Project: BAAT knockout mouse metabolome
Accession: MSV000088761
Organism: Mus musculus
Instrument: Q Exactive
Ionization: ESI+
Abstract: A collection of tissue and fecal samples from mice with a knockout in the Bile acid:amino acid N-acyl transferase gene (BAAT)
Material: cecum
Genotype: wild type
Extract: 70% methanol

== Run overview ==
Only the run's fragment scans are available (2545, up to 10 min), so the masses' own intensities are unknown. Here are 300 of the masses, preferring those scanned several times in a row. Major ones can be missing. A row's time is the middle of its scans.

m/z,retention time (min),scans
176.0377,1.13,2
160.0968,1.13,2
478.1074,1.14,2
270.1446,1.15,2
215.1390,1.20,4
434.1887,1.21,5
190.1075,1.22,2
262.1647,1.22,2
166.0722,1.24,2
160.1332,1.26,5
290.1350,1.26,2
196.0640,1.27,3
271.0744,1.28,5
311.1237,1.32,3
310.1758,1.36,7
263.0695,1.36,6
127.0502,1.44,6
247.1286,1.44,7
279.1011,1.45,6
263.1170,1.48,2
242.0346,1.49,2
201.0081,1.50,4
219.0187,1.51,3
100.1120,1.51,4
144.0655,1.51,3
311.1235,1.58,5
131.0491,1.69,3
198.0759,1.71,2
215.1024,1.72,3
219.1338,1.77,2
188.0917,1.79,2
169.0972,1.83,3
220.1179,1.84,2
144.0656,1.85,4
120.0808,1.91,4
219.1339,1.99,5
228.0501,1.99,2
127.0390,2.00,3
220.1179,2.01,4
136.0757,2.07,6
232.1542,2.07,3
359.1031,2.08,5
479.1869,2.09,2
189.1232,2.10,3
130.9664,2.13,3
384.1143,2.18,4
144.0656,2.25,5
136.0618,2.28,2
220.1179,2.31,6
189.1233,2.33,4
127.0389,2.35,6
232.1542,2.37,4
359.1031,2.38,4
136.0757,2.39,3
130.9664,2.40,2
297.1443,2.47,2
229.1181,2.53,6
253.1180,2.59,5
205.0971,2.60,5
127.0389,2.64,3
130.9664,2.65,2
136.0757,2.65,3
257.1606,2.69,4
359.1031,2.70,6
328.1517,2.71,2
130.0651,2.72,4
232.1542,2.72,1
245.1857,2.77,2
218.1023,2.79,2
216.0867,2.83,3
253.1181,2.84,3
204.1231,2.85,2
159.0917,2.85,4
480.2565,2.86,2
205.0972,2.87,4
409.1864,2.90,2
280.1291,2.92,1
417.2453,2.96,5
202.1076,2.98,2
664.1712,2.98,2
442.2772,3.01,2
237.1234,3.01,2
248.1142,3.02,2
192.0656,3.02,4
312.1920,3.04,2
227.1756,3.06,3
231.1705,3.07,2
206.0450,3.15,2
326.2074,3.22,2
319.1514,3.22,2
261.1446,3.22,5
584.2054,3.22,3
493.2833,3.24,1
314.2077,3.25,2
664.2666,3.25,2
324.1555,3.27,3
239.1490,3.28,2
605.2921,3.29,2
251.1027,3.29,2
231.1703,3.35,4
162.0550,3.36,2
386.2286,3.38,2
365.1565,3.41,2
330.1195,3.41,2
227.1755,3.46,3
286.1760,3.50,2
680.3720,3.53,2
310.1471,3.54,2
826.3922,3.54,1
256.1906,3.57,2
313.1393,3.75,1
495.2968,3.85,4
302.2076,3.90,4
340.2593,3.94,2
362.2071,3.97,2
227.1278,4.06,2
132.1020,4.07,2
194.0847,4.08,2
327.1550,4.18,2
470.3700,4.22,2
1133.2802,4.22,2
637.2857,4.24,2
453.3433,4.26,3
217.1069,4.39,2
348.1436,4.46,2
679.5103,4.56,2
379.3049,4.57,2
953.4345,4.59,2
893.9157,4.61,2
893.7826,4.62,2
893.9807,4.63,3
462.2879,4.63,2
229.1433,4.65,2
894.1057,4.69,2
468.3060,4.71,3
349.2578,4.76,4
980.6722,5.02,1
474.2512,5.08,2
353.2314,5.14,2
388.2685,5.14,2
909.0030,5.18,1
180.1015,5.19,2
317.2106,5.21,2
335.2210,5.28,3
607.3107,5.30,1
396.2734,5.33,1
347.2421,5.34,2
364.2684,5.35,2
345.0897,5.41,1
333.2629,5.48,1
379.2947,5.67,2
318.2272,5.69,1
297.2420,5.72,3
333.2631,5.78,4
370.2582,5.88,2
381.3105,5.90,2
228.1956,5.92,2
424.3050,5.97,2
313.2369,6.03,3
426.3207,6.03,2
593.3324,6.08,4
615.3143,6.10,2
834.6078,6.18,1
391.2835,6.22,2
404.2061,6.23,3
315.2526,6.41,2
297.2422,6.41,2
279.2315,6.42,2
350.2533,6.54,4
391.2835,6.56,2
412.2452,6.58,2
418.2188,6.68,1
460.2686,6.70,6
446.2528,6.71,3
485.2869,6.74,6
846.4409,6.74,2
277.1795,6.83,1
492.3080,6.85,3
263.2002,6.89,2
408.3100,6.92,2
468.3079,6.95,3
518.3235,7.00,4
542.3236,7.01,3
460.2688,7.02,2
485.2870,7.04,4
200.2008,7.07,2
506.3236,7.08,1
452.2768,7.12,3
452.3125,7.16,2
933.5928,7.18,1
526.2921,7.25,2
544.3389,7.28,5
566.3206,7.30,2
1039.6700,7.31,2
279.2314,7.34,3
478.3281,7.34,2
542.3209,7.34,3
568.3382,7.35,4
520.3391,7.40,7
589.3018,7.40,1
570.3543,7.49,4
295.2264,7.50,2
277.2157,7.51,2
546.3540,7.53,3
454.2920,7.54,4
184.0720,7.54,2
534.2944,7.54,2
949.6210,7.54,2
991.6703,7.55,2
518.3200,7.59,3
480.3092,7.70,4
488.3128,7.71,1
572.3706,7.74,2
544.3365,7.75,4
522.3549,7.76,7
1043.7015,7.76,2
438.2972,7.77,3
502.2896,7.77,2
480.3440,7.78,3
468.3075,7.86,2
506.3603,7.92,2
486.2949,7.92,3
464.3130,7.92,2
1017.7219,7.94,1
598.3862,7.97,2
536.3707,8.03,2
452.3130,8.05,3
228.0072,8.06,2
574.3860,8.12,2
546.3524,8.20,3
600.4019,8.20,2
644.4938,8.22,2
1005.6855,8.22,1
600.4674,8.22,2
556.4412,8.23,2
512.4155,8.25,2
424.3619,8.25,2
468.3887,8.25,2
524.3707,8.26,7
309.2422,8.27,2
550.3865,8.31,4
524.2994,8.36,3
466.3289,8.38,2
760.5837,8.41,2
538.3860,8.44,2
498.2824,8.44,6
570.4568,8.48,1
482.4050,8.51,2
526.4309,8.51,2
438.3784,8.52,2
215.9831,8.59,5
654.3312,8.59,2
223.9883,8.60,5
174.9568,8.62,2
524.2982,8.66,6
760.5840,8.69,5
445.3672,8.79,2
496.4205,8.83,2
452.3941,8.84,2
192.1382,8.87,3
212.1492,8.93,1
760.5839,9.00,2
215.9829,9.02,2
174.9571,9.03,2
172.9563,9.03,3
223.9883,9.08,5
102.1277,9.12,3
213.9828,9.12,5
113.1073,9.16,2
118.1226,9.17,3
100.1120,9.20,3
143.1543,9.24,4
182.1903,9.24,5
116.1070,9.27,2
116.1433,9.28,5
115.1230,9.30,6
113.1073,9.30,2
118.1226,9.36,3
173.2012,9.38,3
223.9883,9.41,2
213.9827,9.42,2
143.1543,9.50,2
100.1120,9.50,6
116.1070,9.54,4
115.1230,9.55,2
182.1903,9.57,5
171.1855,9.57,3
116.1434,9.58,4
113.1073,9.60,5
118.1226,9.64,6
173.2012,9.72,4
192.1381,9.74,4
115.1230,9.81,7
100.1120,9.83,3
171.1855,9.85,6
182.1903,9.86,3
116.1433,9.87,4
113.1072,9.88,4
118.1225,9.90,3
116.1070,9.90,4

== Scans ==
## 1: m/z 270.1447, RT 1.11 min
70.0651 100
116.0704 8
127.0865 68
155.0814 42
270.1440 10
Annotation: [M+H]+ of C12H19N3O4; probably Gly-Pro-Pro, NCC(=O)N1CCCC1C(=O)N1CCCC1C(=O)O or a near isomer. (p = 0.81). Class: Polypeptides.
Assigned peaks: 70.0651 C4H8N+; 116.0704 C5H10NO2+; 127.0865 C6H11N2O+; 155.0814 C7H11N2O2+; 270.1440 C12H20N3O4+ precursor

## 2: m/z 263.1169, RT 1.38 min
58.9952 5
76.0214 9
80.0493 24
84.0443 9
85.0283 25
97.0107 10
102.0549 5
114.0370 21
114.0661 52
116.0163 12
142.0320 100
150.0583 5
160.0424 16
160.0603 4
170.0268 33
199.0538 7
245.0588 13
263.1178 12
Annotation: [M+H]+ of C9H18N4O3S; a weak lead is CSCCC(NC(=O)CN(C)C(=N)N)C(=O)O or something close to it. (p = 0.61). Class: Carboxylic acids and derivatives. This scan alone may not settle the call.
Assigned peaks: 58.9952 C2H3S+; 76.0214 C2H6NS+; 80.0493 C5H6N+; 84.0443 C4H6NO+; 85.0283 C4H5O2+; 97.0107 C5H5S+; 102.0549 C4H8NO2+; 114.0370 C5H8NS+; 114.0661 C4H8N3O+; 116.0163 C4H6NOS+; 142.0320 C6H8NOS+; 150.0583 C5H12NO2S+; 160.0424 C6H10NO2S+; 170.0268 C7H8NO2S+; 199.0538 C8H11N2O2S+; 263.1178 C9H19N4O3S+ precursor

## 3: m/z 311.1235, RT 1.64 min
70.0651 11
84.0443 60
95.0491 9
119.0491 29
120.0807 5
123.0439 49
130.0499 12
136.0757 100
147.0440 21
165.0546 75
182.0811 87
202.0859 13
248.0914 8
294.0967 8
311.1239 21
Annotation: [M+H]+, C14H18N2O6, NC(CCC(O)=NC(Cc1ccc(O)cc1)C(=O)O)C(=O)O, Glutamyltyrosine [level 2] Stereochemistry is not determined. Belongs to Carboxylic acids and derivatives.
Assigned peaks: 84.0443 C4H6NO+; 95.0491 C6H7O+ from *c1ccc(O)cc1; 119.0491 C8H7O+; 123.0439 C7H7O2+; 130.0499 C5H8NO3+; 136.0757 C8H10NO+ tyrosine immonium; 147.0440 C9H7O2+; 165.0546 C9H9O3+ from *C(Cc1ccc(O)cc1)C(=O)O; 182.0811 C9H12NO3+; 202.0859 C12H12NO2+; 248.0914 C13H14NO4+; 294.0967 C14H16NO6+; 311.1239 C14H19N2O6+ precursor

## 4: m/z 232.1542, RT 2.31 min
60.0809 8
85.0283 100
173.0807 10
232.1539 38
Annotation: [M]+ of CAR 4:0, C11H22NO4; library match, given at the level the spectrum supports. Compound class: acylcarnitine.
Assigned peaks: 60.0809 C3H10N+; 85.0283 C4H5O2+; 173.0807 C8H13O4+; 232.1539 C11H22NO4+ precursor

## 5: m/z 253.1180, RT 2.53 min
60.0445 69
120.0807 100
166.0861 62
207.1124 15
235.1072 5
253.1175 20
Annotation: C12H16N2O4, [M+H]+: Ser-phe or an isomer (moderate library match). NC(CO)C(=O)NC(Cc1ccccc1)C(=O)O. Class: Carboxylic acids and derivatives.
Assigned peaks: 60.0445 C2H6NO+; 120.0807 C8H10N+; 166.0861 C9H12NO2+; 207.1124 C11H15N2O2+; 235.1072 C12H15N2O3+; 253.1175 C12H17N2O4+ precursor

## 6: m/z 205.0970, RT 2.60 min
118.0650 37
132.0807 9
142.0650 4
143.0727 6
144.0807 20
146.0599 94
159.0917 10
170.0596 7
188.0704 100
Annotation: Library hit: Tryptophan; C11H12N2O2; [M+H]+; NC(Cc1c[nH]c2ccccc12)C(=O)O. Compound class: Indoles and derivatives.
Assigned peaks: 118.0650 C8H8N+ from *c1c[nH]c2ccccc12; 132.0807 C9H10N+ from *Cc1c[nH]c2ccccc12; 142.0650 C10H8N+; 144.0807 C10H10N+; 146.0599 C9H8NO+; 159.0917 C10H11N2+ tryptophan immonium; 170.0596 C11H8NO+; 188.0704 C11H10NO2+

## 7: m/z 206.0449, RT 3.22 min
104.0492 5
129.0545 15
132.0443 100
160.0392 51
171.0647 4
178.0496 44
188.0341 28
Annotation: Tentatively xanthurenic acid, O=C(O)c1cc(O)c2cccc(O)c2n1 (C10H7NO4, [M+H]+). (p = 0.63).
Structure candidates for C10H7NO4 [M+H]+, most likely first: xanthurenic acid, O=C(O)c1cc(O)c2cccc(O)c2n1 (0.63); not listed (0.37)
Assigned peaks: 104.0492 C7H6N+; 132.0443 C8H6NO+; 160.0392 C9H6NO2+; 178.0496 C9H8NO3+; 188.0341 C10H6NO3+

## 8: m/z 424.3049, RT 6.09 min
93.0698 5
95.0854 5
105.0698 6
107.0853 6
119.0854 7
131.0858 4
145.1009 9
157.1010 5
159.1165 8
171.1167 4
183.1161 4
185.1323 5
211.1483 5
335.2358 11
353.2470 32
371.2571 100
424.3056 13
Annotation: [M+NH4]+ of 3-Dehydrocholic acid (C24H38O5); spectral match. CC(CCC(=O)O)C1CCC2C3C(O)CC4CC(=O)CCC4(C)C3CC(O)C12C. (Lipids and lipid-like molecules > Steroids and steroid derivatives).
Assigned peaks: 93.0698 C7H9+; 95.0854 C7H11+; 105.0698 C8H9+; 107.0853 C8H11+; 119.0854 C9H11+; 131.0858 C10H11+; 145.1009 C11H13+; 157.1010 C12H13+; 159.1165 C12H15+; 171.1167 C13H15+; 183.1161 C14H15+; 185.1323 C14H17+; 211.1483 C16H19+; 335.2358 C24H31O+; 353.2470 C24H33O2+; 371.2571 C24H35O3+; 424.3056 C24H42NO5+ precursor

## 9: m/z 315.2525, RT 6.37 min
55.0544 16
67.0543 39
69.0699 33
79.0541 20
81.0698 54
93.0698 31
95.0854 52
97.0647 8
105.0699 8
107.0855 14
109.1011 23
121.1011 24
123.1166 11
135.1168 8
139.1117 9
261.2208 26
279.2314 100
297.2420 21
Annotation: Tentatively the lipid FA 18:1;O2 (C18H34O4, [M+H]+). (p = 0.55).
Assigned peaks: 55.0544 C4H7+; 67.0543 C5H7+; 69.0699 C5H9+; 79.0541 C6H7+; 81.0698 C6H9+; 93.0698 C7H9+; 95.0854 C7H11+; 97.0647 C6H9O+; 105.0699 C8H9+; 107.0855 C8H11+; 109.1011 C8H13+; 121.1011 C9H13+; 123.1166 C9H15+; 135.1168 C10H15+; 139.1117 C9H15O+; 261.2208 C18H29O+; 279.2314 C18H31O2+; 297.2420 C18H33O3+

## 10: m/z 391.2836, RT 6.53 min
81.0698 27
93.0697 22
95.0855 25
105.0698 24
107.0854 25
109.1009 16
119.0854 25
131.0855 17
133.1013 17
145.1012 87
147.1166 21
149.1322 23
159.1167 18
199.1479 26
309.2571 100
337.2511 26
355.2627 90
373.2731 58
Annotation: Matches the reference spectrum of 12-Ketolithocholic acid. Formula C24H38O4, ion [M+H]+, structure CC(CCC(=O)O)C1CCC2C3CCC4CC(O)CCC4(C)C3CC(=O)C12C. (Lipids and lipid-like molecules / Steroids and steroid derivatives).
Assigned peaks: 81.0698 C6H9+; 93.0697 C7H9+; 95.0855 C7H11+; 105.0698 C8H9+; 107.0854 C8H11+; 109.1009 C8H13+; 119.0854 C9H11+; 131.0855 C10H11+; 133.1013 C10H13+; 145.1012 C11H13+; 147.1166 C11H15+; 149.1322 C11H17+; 159.1167 C12H15+; 199.1479 C15H19+; 309.2571 C23H33+; 337.2511 C24H33O+; 355.2627 C24H35O2+; 373.2731 C24H37O3+

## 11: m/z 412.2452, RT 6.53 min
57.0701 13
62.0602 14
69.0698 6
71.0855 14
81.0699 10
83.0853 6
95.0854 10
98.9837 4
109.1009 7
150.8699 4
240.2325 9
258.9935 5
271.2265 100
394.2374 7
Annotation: Lipid: LPE 13:0 (C18H38NO7P, [M+H]+). The spectrum gives chain length, not branching or attachment site.
Assigned peaks: 57.0701 C4H9+; 62.0602 C2H8NO+; 69.0698 C5H9+; 71.0855 C5H11+; 81.0699 C6H9+; 83.0853 C6H11+; 95.0854 C7H11+; 98.9837 H4O4P+; 109.1009 C8H13+; 240.2325 C15H30NO+; 271.2265 C16H31O3+

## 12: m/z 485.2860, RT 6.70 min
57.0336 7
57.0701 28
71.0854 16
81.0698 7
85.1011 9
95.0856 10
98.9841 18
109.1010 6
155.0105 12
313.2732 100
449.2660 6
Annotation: Tentatively the lipid LPG 16:0 (C22H45O9P, [M+H]+). (p = 0.67).
Assigned peaks: 57.0336 C3H5O+; 57.0701 C4H9+; 71.0854 C5H11+; 81.0698 C6H9+; 85.1011 C6H13+; 95.0856 C7H11+; 98.9841 H4O4P+; 109.1010 C8H13+; 155.0105 C3H8O5P+; 313.2732 C19H37O3+; 449.2660 C22H42O7P+

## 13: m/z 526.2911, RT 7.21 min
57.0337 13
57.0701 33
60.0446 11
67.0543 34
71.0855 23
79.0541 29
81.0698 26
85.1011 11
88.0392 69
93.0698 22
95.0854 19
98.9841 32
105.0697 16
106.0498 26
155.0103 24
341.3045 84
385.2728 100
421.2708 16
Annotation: Lipid: LPE 22:6 (C27H44NO7P, [M+H]+).
Assigned peaks: 57.0337 C3H5O+; 57.0701 C4H9+; 60.0446 C2H6NO+; 67.0543 C5H7+; 71.0855 C5H11+; 79.0541 C6H7+; 81.0698 C6H9+; 85.1011 C6H13+; 88.0392 C3H6NO2+; 93.0698 C7H9+; 95.0854 C7H11+; 98.9841 H4O4P+; 105.0697 C8H9+; 106.0498 C3H8NO3+; 155.0103 C3H8O5P+; 341.3045 C21H41O3+; 385.2728 C25H37O3+; 421.2708 C21H42O6P+

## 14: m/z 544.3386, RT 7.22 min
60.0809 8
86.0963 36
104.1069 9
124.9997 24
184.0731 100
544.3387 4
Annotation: Level 3: LPC 20:4 | C28H50NO7P | [M+H]+. The chain is known only by its carbons and double bonds.
Assigned peaks: 60.0809 C3H10N+; 86.0963 C5H12N+; 104.1069 C5H14NO+; 124.9997 C2H6O4P+; 184.0731 C5H15NO4P+; 544.3387 C28H51NO7P+ precursor

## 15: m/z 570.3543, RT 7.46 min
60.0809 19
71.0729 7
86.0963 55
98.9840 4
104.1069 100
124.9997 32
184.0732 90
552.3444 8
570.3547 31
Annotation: Lipid: LPC 22:5 (C30H52NO7P, [M+H]+).
Assigned peaks: 60.0809 C3H10N+; 86.0963 C5H12N+; 98.9840 H4O4P+; 104.1069 C5H14NO+; 124.9997 C2H6O4P+; 184.0732 C5H15NO4P+; 552.3444 C30H51NO6P+; 570.3547 C30H53NO7P+ precursor

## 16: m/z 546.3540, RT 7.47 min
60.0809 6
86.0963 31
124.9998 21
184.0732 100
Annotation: Level 3: LPC 20:3 | C28H52NO7P | [M+H]+.
Assigned peaks: 60.0809 C3H10N+; 86.0963 C5H12N+; 124.9998 C2H6O4P+; 184.0732 C5H15NO4P+

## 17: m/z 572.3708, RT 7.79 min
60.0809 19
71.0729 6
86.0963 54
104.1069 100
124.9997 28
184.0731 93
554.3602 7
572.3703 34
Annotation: Lipid: LPC 22:4 (C30H54NO7P, [M+H]+). The chain is known only by its carbons and double bonds.
Assigned peaks: 60.0809 C3H10N+; 86.0963 C5H12N+; 104.1069 C5H14NO+; 124.9997 C2H6O4P+; 184.0731 C5H15NO4P+; 554.3602 C30H53NO6P+; 572.3703 C30H55NO7P+ precursor

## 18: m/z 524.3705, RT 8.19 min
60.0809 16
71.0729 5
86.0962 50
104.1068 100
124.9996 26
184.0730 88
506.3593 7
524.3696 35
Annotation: LPC 18:0, C26H54NO7P, [M+H]+; lysophosphatidylcholine by its class-specific fragments.
Assigned peaks: 60.0809 C3H10N+; 86.0962 C5H12N+; 104.1068 C5H14NO+; 124.9996 C2H6O4P+; 184.0730 C5H15NO4P+; 506.3593 C26H53NO6P+; 524.3696 C26H55NO7P+ precursor

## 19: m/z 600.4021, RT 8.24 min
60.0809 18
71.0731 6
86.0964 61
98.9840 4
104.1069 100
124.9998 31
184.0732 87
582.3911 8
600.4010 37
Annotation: Fragments are those of a lysophosphatidylcholine. Mass fits LPC 24:4, C32H58NO7P, as [M+H]+. The chain is known only by its carbons and double bonds.
Assigned peaks: 60.0809 C3H10N+; 86.0964 C5H12N+; 98.9840 H4O4P+; 104.1069 C5H14NO+; 124.9998 C2H6O4P+; 184.0732 C5H15NO4P+; 582.3911 C32H57NO6P+; 600.4010 C32H59NO7P+ precursor

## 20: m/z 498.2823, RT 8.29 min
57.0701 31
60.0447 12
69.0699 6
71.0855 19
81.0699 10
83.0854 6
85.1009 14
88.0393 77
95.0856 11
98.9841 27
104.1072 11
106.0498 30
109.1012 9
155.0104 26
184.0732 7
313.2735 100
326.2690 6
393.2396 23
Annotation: Tentatively the lipid LPS 16:0 (C22H44NO9P, [M+H]+). (p = 0.61).
Assigned peaks: 57.0701 C4H9+; 60.0447 C2H6NO+; 69.0699 C5H9+; 71.0855 C5H11+; 81.0699 C6H9+; 83.0854 C6H11+; 85.1009 C6H13+; 88.0393 C3H6NO2+; 95.0856 C7H11+; 98.9841 H4O4P+; 104.1072 C5H14NO+; 106.0498 C3H8NO3+; 109.1012 C8H13+; 155.0104 C3H8O5P+; 184.0732 C5H15NO4P+; 313.2735 C19H37O3+; 326.2690 C19H36NO3+; 393.2396 C19H38O6P+

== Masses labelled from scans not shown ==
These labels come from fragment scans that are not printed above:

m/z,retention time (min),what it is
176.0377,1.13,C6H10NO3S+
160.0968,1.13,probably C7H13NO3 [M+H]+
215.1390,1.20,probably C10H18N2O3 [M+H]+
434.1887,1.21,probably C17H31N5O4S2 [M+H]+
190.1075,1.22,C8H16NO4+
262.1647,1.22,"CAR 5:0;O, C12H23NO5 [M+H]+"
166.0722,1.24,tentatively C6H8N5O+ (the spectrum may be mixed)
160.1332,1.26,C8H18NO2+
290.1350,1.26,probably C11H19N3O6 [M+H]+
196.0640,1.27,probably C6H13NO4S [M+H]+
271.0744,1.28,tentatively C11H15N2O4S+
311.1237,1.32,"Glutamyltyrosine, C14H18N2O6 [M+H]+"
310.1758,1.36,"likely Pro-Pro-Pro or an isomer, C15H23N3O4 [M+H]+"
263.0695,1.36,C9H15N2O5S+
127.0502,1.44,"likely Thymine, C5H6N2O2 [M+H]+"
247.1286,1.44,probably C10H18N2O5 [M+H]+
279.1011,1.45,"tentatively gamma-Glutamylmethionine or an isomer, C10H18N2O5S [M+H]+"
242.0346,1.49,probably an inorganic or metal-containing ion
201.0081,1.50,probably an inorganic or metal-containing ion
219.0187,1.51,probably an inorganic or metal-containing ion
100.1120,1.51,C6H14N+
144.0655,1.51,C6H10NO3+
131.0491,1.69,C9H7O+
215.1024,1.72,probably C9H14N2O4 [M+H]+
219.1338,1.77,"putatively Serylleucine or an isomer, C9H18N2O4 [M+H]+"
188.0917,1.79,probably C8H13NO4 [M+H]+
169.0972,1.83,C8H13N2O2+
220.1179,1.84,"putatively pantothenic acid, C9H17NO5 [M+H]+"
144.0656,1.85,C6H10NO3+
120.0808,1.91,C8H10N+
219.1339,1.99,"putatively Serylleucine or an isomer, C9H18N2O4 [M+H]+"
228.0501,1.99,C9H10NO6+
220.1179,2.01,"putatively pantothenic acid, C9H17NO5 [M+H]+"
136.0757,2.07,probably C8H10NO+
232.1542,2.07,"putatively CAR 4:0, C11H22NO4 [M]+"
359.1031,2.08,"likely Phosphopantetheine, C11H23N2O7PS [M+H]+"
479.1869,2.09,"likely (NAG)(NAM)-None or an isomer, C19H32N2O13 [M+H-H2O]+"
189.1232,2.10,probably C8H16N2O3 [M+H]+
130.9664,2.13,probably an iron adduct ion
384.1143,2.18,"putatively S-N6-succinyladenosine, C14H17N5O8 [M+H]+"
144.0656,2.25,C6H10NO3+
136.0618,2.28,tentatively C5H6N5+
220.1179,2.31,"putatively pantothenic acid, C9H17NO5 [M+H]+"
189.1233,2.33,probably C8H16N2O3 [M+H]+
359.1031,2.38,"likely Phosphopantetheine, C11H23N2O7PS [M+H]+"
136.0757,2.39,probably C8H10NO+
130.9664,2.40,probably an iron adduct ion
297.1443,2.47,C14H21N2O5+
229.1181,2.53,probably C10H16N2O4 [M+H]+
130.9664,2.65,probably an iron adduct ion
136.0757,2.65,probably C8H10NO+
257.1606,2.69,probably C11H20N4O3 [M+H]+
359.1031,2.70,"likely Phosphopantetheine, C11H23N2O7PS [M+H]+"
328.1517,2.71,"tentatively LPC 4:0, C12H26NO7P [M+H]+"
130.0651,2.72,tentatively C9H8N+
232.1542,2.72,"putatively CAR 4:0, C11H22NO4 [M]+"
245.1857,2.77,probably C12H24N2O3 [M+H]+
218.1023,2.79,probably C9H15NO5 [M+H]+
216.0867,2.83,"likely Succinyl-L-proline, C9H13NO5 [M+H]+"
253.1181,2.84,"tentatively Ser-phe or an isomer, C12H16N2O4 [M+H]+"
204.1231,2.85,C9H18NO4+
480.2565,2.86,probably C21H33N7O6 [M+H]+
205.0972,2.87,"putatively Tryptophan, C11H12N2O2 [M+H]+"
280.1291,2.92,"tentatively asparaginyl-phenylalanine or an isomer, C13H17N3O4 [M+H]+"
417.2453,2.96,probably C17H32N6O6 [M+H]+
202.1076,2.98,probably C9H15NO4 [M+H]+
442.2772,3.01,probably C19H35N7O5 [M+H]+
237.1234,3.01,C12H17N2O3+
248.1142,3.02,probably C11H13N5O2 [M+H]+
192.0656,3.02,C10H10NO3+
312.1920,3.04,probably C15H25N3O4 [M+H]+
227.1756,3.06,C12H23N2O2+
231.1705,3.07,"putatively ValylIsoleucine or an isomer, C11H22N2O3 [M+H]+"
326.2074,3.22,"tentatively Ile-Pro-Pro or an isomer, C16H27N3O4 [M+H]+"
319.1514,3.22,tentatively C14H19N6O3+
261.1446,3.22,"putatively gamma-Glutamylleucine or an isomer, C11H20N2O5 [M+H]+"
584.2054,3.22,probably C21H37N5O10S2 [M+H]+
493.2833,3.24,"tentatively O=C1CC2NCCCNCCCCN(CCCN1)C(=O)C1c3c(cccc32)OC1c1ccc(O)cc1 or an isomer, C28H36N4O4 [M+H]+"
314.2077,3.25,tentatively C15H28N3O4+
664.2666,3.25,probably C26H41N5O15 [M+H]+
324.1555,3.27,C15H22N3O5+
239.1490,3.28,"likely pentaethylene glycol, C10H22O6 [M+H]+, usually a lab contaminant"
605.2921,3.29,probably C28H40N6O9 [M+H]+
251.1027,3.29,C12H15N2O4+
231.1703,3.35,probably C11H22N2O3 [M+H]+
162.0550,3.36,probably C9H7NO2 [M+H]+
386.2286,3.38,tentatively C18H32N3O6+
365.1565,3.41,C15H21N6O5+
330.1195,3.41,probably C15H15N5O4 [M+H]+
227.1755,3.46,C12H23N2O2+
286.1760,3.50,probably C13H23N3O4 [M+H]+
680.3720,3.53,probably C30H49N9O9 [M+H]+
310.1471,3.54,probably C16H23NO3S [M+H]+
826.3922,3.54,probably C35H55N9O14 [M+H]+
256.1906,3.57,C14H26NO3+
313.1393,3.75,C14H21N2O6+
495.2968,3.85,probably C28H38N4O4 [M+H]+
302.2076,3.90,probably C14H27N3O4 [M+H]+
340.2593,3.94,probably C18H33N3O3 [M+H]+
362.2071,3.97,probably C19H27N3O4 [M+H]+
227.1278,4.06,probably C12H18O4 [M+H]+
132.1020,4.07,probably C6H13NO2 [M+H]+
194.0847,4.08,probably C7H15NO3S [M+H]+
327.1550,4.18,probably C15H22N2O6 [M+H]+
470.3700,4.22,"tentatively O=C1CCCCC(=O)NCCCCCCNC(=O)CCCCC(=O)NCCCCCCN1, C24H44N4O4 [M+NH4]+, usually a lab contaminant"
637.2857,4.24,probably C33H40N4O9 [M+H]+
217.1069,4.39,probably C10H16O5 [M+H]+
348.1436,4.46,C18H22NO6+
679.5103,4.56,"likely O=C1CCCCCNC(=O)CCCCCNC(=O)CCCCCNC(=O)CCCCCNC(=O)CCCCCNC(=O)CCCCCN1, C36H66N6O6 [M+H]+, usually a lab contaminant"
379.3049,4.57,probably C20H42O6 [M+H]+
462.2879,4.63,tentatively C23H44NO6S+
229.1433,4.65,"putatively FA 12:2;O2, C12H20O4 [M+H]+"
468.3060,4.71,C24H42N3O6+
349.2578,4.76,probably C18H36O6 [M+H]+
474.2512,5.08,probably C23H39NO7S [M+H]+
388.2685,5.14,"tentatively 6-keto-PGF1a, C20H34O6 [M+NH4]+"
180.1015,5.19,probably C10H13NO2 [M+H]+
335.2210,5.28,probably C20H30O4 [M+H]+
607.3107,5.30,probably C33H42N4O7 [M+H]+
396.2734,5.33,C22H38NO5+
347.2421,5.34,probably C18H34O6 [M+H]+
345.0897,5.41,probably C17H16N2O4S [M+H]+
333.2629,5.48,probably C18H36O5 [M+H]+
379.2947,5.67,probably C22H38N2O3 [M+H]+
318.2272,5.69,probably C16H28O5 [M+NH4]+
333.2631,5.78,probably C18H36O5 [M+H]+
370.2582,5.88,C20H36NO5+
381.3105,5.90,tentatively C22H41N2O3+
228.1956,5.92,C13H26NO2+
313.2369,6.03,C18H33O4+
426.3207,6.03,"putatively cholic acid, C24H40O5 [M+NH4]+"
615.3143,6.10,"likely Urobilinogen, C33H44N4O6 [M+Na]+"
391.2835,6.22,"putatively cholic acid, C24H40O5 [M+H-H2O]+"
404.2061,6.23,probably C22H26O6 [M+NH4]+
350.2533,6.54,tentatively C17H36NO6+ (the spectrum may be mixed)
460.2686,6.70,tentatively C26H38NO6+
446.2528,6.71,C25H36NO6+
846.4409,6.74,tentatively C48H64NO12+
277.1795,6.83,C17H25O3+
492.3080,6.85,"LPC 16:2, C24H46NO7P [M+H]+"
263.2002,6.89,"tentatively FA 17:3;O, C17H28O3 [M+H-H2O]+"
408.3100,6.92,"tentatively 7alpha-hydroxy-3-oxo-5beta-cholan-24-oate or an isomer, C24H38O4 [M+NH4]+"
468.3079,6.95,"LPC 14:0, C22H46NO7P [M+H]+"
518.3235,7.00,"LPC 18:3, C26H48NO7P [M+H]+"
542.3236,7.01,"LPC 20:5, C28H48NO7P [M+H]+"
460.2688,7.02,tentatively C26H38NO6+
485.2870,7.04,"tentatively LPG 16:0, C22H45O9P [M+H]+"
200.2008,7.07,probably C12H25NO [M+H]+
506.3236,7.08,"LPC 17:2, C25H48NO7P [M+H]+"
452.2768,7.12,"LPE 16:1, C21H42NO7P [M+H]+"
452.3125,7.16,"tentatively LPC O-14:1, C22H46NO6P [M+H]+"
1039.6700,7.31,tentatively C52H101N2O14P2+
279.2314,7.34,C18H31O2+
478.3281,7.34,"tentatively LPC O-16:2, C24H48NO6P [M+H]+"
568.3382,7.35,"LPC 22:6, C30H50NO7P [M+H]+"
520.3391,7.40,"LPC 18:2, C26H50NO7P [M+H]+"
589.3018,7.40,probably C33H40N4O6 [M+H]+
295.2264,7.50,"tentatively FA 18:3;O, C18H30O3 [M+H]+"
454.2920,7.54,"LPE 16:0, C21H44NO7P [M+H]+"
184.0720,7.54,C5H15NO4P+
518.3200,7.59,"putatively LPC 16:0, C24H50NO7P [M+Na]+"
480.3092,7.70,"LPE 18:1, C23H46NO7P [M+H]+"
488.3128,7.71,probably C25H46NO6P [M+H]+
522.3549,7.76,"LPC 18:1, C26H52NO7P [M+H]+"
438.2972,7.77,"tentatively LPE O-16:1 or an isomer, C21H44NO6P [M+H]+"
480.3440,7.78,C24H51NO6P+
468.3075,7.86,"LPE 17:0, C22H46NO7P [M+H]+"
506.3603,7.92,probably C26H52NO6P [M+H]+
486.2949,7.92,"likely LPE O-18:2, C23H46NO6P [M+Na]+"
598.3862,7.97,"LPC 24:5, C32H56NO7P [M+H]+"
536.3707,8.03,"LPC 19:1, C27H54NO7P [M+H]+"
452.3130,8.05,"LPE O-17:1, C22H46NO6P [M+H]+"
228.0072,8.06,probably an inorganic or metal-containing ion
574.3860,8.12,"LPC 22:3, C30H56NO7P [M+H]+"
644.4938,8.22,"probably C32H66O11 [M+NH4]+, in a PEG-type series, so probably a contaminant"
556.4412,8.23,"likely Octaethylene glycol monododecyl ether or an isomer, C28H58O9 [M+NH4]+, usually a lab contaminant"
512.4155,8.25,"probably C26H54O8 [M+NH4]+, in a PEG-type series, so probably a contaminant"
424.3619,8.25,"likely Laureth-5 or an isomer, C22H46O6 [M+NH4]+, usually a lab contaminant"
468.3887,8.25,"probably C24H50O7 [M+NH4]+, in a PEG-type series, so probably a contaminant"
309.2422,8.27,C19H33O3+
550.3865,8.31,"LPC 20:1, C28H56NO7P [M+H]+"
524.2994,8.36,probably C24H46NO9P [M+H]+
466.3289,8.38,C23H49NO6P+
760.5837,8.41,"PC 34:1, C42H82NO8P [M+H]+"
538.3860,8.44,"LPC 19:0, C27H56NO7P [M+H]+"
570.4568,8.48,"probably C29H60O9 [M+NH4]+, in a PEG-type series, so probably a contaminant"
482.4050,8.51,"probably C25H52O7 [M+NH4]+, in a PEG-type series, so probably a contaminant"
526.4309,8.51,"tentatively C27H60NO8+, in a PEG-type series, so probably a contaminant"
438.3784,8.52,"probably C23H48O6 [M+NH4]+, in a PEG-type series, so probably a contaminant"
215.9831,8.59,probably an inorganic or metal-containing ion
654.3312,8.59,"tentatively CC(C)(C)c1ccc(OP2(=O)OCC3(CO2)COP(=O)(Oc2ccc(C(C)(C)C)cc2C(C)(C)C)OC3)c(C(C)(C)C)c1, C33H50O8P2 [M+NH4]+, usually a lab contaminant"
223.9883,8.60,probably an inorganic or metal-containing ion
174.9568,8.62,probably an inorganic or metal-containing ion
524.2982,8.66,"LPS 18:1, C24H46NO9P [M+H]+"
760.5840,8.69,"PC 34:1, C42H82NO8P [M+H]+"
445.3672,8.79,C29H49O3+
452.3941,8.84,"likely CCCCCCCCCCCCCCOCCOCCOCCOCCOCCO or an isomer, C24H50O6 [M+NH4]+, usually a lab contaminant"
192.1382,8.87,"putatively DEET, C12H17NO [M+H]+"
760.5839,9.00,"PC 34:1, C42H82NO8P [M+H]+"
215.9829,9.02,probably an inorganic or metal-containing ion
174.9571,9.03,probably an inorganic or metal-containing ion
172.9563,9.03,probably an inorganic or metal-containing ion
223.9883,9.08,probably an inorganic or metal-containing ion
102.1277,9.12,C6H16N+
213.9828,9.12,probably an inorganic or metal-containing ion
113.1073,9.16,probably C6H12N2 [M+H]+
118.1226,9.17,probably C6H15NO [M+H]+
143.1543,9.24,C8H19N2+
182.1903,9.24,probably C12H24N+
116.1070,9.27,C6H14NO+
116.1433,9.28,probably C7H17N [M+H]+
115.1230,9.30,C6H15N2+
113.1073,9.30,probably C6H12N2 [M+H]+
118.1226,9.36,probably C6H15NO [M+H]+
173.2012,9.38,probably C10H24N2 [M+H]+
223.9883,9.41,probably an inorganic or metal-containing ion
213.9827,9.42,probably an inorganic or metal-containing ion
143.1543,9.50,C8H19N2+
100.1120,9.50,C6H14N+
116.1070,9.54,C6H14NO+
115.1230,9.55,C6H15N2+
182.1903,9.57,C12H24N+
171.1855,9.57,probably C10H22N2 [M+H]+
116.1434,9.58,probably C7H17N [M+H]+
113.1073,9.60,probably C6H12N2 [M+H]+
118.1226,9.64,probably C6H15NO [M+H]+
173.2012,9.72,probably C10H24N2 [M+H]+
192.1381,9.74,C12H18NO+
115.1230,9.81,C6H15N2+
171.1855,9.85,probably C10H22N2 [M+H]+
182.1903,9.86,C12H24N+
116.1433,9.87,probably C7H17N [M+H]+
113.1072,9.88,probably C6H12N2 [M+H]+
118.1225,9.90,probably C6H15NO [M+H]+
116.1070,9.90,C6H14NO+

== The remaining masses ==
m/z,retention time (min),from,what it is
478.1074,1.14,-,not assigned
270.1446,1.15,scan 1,"likely Gly-Pro-Pro or an isomer, C12H19N3O4 [M+H]+"
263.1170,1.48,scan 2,"tentatively CSCCC(NC(=O)CN(C)C(=N)N)C(=O)O or an isomer, C9H18N4O3S [M+H]+"
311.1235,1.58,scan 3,"putatively Glutamyltyrosine, C14H18N2O6 [M+H]+"
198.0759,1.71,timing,probably [M+H-NH3]+ of the molecule that gives 215.1024 (C9H14N2O4)
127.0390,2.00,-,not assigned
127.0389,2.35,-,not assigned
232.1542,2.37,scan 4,"putatively CAR 4:0, C11H22NO4 [M]+"
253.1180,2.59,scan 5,"tentatively Ser-phe or an isomer, C12H16N2O4 [M+H]+"
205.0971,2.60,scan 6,"putatively Tryptophan, C11H12N2O2 [M+H]+"
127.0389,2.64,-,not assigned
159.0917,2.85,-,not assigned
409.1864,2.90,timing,probably [2M+H]+ of the molecule that gives 205.0972 (putatively Tryptophan)
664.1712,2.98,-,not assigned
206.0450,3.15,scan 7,"tentatively xanthurenic acid, C10H7NO4 [M+H]+"
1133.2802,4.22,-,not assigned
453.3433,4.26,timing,"probably [M+H]+ of the molecule that gives 470.3700 (tentatively O=C1CCCCC(=O)NCCCCCCNC(=O)CCCCC(=O)NCCCCCCN1), usually a lab contaminant"
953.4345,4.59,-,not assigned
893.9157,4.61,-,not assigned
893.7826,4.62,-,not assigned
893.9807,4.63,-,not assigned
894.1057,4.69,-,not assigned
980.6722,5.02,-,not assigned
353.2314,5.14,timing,probably [M+H-H2O]+ of the molecule that gives 388.2685 (tentatively 6-keto-PGF1a)
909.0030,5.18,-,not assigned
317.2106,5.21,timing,probably [M+H-H2O]+ of the molecule that gives 335.2210 (C20H30O4)
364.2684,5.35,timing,probably [M+NH4]+ of the molecule that gives 347.2421 (C18H34O6)
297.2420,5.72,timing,probably [M+H-2H2O]+ of the molecule that gives 333.2631 (C18H36O5)
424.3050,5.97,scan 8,"putatively 3-Dehydrocholic acid, C24H38O5 [M+NH4]+"
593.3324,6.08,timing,probably [M+H]+ of the molecule that gives 615.3143 (likely Urobilinogen)
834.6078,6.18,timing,probably [2M+NH4]+ of the molecule that gives 391.2835 (putatively cholic acid)
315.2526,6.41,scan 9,"tentatively FA 18:1;O2, C18H34O4 [M+H]+"
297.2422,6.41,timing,probably [M+H-H2O]+ of the molecule that gives 315.2526 (tentatively FA 18:1;O2)
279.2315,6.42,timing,probably [M+H-2H2O]+ of the molecule that gives 315.2526 (tentatively FA 18:1;O2)
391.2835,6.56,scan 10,"putatively 12-Ketolithocholic acid, C24H38O4 [M+H]+"
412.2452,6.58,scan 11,"LPE 13:0, C18H38NO7P [M+H]+"
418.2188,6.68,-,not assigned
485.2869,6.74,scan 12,"tentatively LPG 16:0, C22H45O9P [M+H]+"
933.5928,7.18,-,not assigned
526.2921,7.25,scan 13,"LPE 22:6, C27H44NO7P [M+H]+"
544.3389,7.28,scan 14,"LPC 20:4, C28H50NO7P [M+H]+"
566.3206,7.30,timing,probably [M+Na]+ of the molecule that gives 544.3389 (LPC 20:4)
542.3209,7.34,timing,probably [M+Na]+ of the molecule that gives 520.3391 (LPC 18:2)
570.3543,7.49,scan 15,"LPC 22:5, C30H52NO7P [M+H]+"
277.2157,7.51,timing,probably [M+H-H2O]+ of the molecule that gives 295.2264 (tentatively FA 18:3;O)
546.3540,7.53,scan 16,"LPC 20:3, C28H52NO7P [M+H]+"
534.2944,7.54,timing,probably [M+K]+ of the molecule that gives 518.3200 (putatively LPC 16:0)
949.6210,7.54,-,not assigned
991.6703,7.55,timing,probably [2M+H]+ of the molecule that gives 518.3200 (putatively LPC 16:0)
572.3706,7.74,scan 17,"LPC 22:4, C30H54NO7P [M+H]+"
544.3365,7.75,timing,probably [M+Na]+ of the molecule that gives 522.3549 (LPC 18:1)
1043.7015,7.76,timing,probably [2M+H]+ of the molecule that gives 522.3549 (LPC 18:1)
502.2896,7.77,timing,probably [M+Na]+ of the molecule that gives 480.3092 (LPE 18:1)
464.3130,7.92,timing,probably [M+H]+ of the molecule that gives 486.2949 (likely LPE O-18:2)
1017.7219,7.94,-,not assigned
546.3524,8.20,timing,probably [M+Na]+ of the molecule that gives 524.3707 (LPC 18:0)
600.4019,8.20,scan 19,"LPC 24:4, C32H58NO7P [M+H]+"
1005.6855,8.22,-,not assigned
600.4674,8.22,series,"likely an ethoxylated polymer, one of a series 44.026 Da apart in neutral mass"
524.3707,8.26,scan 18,"LPC 18:0, C26H54NO7P [M+H]+"
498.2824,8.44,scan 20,"tentatively LPS 16:0, C22H44NO9P [M+H]+"
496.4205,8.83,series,"likely an ethoxylated polymer, one of a series 44.026 Da apart in neutral mass"
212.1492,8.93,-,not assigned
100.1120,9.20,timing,probably [M+H-H2O]+ of the molecule that gives 118.1226 (C6H15NO)
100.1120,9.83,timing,probably [M+H-H2O]+ of the molecule that gives 118.1225 (C6H15NO)

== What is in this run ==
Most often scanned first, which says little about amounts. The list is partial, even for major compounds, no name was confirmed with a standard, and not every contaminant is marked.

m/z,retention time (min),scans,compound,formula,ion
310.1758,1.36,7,likely Pro-Pro-Pro or an isomer,C15H23N3O4,[M+H]+
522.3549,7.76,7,LPC 18:1,C26H52NO7P,[M+H]+
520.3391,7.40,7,LPC 18:2,C26H50NO7P,[M+H]+
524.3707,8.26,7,LPC 18:0,C26H54NO7P,[M+H]+
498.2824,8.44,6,tentatively LPS 16:0,C22H44NO9P,[M+H]+
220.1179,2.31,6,putatively pantothenic acid,C9H17NO5,[M+H]+
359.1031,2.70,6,likely Phosphopantetheine,C11H23N2O7PS,[M+H]+
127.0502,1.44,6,likely Thymine,C5H6N2O2,[M+H]+
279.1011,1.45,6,tentatively gamma-Glutamylmethionine or an isomer,C10H18N2O5S,[M+H]+
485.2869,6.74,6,tentatively LPG 16:0,C22H45O9P,[M+H]+
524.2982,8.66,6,LPS 18:1,C24H46NO9P,[M+H]+
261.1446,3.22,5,putatively gamma-Glutamylleucine or an isomer,C11H20N2O5,[M+H]+
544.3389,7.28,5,LPC 20:4,C28H50NO7P,[M+H]+
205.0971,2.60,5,putatively Tryptophan,C11H12N2O2,[M+H]+
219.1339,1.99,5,putatively Serylleucine or an isomer,C9H18N2O4,[M+H]+
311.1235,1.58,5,putatively Glutamyltyrosine,C14H18N2O6,[M+H]+
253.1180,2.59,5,tentatively Ser-phe or an isomer,C12H16N2O4,[M+H]+
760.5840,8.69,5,PC 34:1,C42H82NO8P,[M+H]+
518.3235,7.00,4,LPC 18:3,C26H48NO7P,[M+H]+
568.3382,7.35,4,LPC 22:6,C30H50NO7P,[M+H]+
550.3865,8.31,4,LPC 20:1,C28H56NO7P,[M+H]+
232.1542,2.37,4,putatively CAR 4:0,C11H22NO4,[M]+
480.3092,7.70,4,LPE 18:1,C23H46NO7P,[M+H]+
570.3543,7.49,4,LPC 22:5,C30H52NO7P,[M+H]+
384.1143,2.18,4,putatively S-N6-succinyladenosine,C14H17N5O8,[M+H]+
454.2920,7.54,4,LPE 16:0,C21H44NO7P,[M+H]+
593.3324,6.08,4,likely Urobilinogen,C33H44N4O6,probably [M+H]+
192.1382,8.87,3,putatively DEET,C12H17NO,[M+H]+
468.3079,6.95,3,LPC 14:0,C22H46NO7P,[M+H]+
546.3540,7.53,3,LPC 20:3,C28H52NO7P,[M+H]+
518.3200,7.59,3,putatively LPC 16:0,C24H50NO7P,[M+Na]+
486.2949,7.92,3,likely LPE O-18:2,C23H46NO6P,[M+Na]+
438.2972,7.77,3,tentatively LPE O-16:1 or an isomer,C21H44NO6P,[M+H]+
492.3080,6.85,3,LPC 16:2,C24H46NO7P,[M+H]+
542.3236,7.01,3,LPC 20:5,C28H48NO7P,[M+H]+
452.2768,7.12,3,LPE 16:1,C21H42NO7P,[M+H]+
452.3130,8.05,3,LPE O-17:1,C22H46NO6P,[M+H]+
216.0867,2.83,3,likely Succinyl-L-proline,C9H13NO5,[M+H]+
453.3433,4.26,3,"tentatively O=C1CCCCC(=O)NCCCCCCNC(=O)CCCCC(=O)NCCCCCCN1, usually a lab contaminant",C24H44N4O4,probably [M+H]+
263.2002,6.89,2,tentatively FA 17:3;O,C17H28O3,[M+H-H2O]+
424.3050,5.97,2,putatively 3-Dehydrocholic acid,C24H38O5,[M+NH4]+
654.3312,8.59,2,"tentatively CC(C)(C)c1ccc(OP2(=O)OCC3(CO2)COP(=O)(Oc2ccc(C(C)(C)C)cc2C(C)(C)C)OC3)c(C(C)(C)C)c1, usually a lab contaminant",C33H50O8P2,[M+NH4]+
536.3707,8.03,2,LPC 19:1,C27H54NO7P,[M+H]+
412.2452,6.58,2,LPE 13:0,C18H38NO7P,[M+H]+
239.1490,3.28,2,"likely pentaethylene glycol, usually a lab contaminant",C10H22O6,[M+H]+
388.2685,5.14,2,tentatively 6-keto-PGF1a,C20H34O6,[M+NH4]+
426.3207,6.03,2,putatively cholic acid,C24H40O5,[M+NH4]+
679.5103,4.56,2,"likely O=C1CCCCCNC(=O)CCCCCNC(=O)CCCCCNC(=O)CCCCCNC(=O)CCCCCNC(=O)CCCCCN1, usually a lab contaminant",C36H66N6O6,[M+H]+
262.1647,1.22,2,CAR 5:0;O,C12H23NO5,[M+H]+
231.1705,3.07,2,putatively ValylIsoleucine or an isomer,C11H22N2O3,[M+H]+
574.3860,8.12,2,LPC 22:3,C30H56NO7P,[M+H]+
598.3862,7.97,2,LPC 24:5,C32H56NO7P,[M+H]+
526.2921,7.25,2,LPE 22:6,C27H44NO7P,[M+H]+
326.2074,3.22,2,tentatively Ile-Pro-Pro or an isomer,C16H27N3O4,[M+H]+
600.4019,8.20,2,LPC 24:4,C32H58NO7P,[M+H]+
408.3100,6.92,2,tentatively 7alpha-hydroxy-3-oxo-5beta-cholan-24-oate or an isomer,C24H38O4,[M+NH4]+
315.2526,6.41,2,tentatively FA 18:1;O2,C18H34O4,[M+H]+
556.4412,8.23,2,"likely Octaethylene glycol monododecyl ether or an isomer, usually a lab contaminant",C28H58O9,[M+NH4]+
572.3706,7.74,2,LPC 22:4,C30H54NO7P,[M+H]+
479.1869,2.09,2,likely (NAG)(NAM)-None or an isomer,C19H32N2O13,[M+H-H2O]+
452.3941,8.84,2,"likely CCCCCCCCCCCCCCOCCOCCOCCOCCOCCO or an isomer, usually a lab contaminant",C24H50O6,[M+NH4]+
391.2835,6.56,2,putatively 12-Ketolithocholic acid,C24H38O4,[M+H]+
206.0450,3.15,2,tentatively xanthurenic acid,C10H7NO4,[M+H]+
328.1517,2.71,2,tentatively LPC 4:0,C12H26NO7P,[M+H]+
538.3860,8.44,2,LPC 19:0,C27H56NO7P,[M+H]+
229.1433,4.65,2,putatively FA 12:2;O2,C12H20O4,[M+H]+
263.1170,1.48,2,tentatively CSCCC(NC(=O)CN(C)C(=N)N)C(=O)O or an isomer,C9H18N4O3S,[M+H]+
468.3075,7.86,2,LPE 17:0,C22H46NO7P,[M+H]+
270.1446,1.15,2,likely Gly-Pro-Pro or an isomer,C12H19N3O4,[M+H]+
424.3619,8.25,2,"likely Laureth-5 or an isomer, usually a lab contaminant",C22H46O6,[M+NH4]+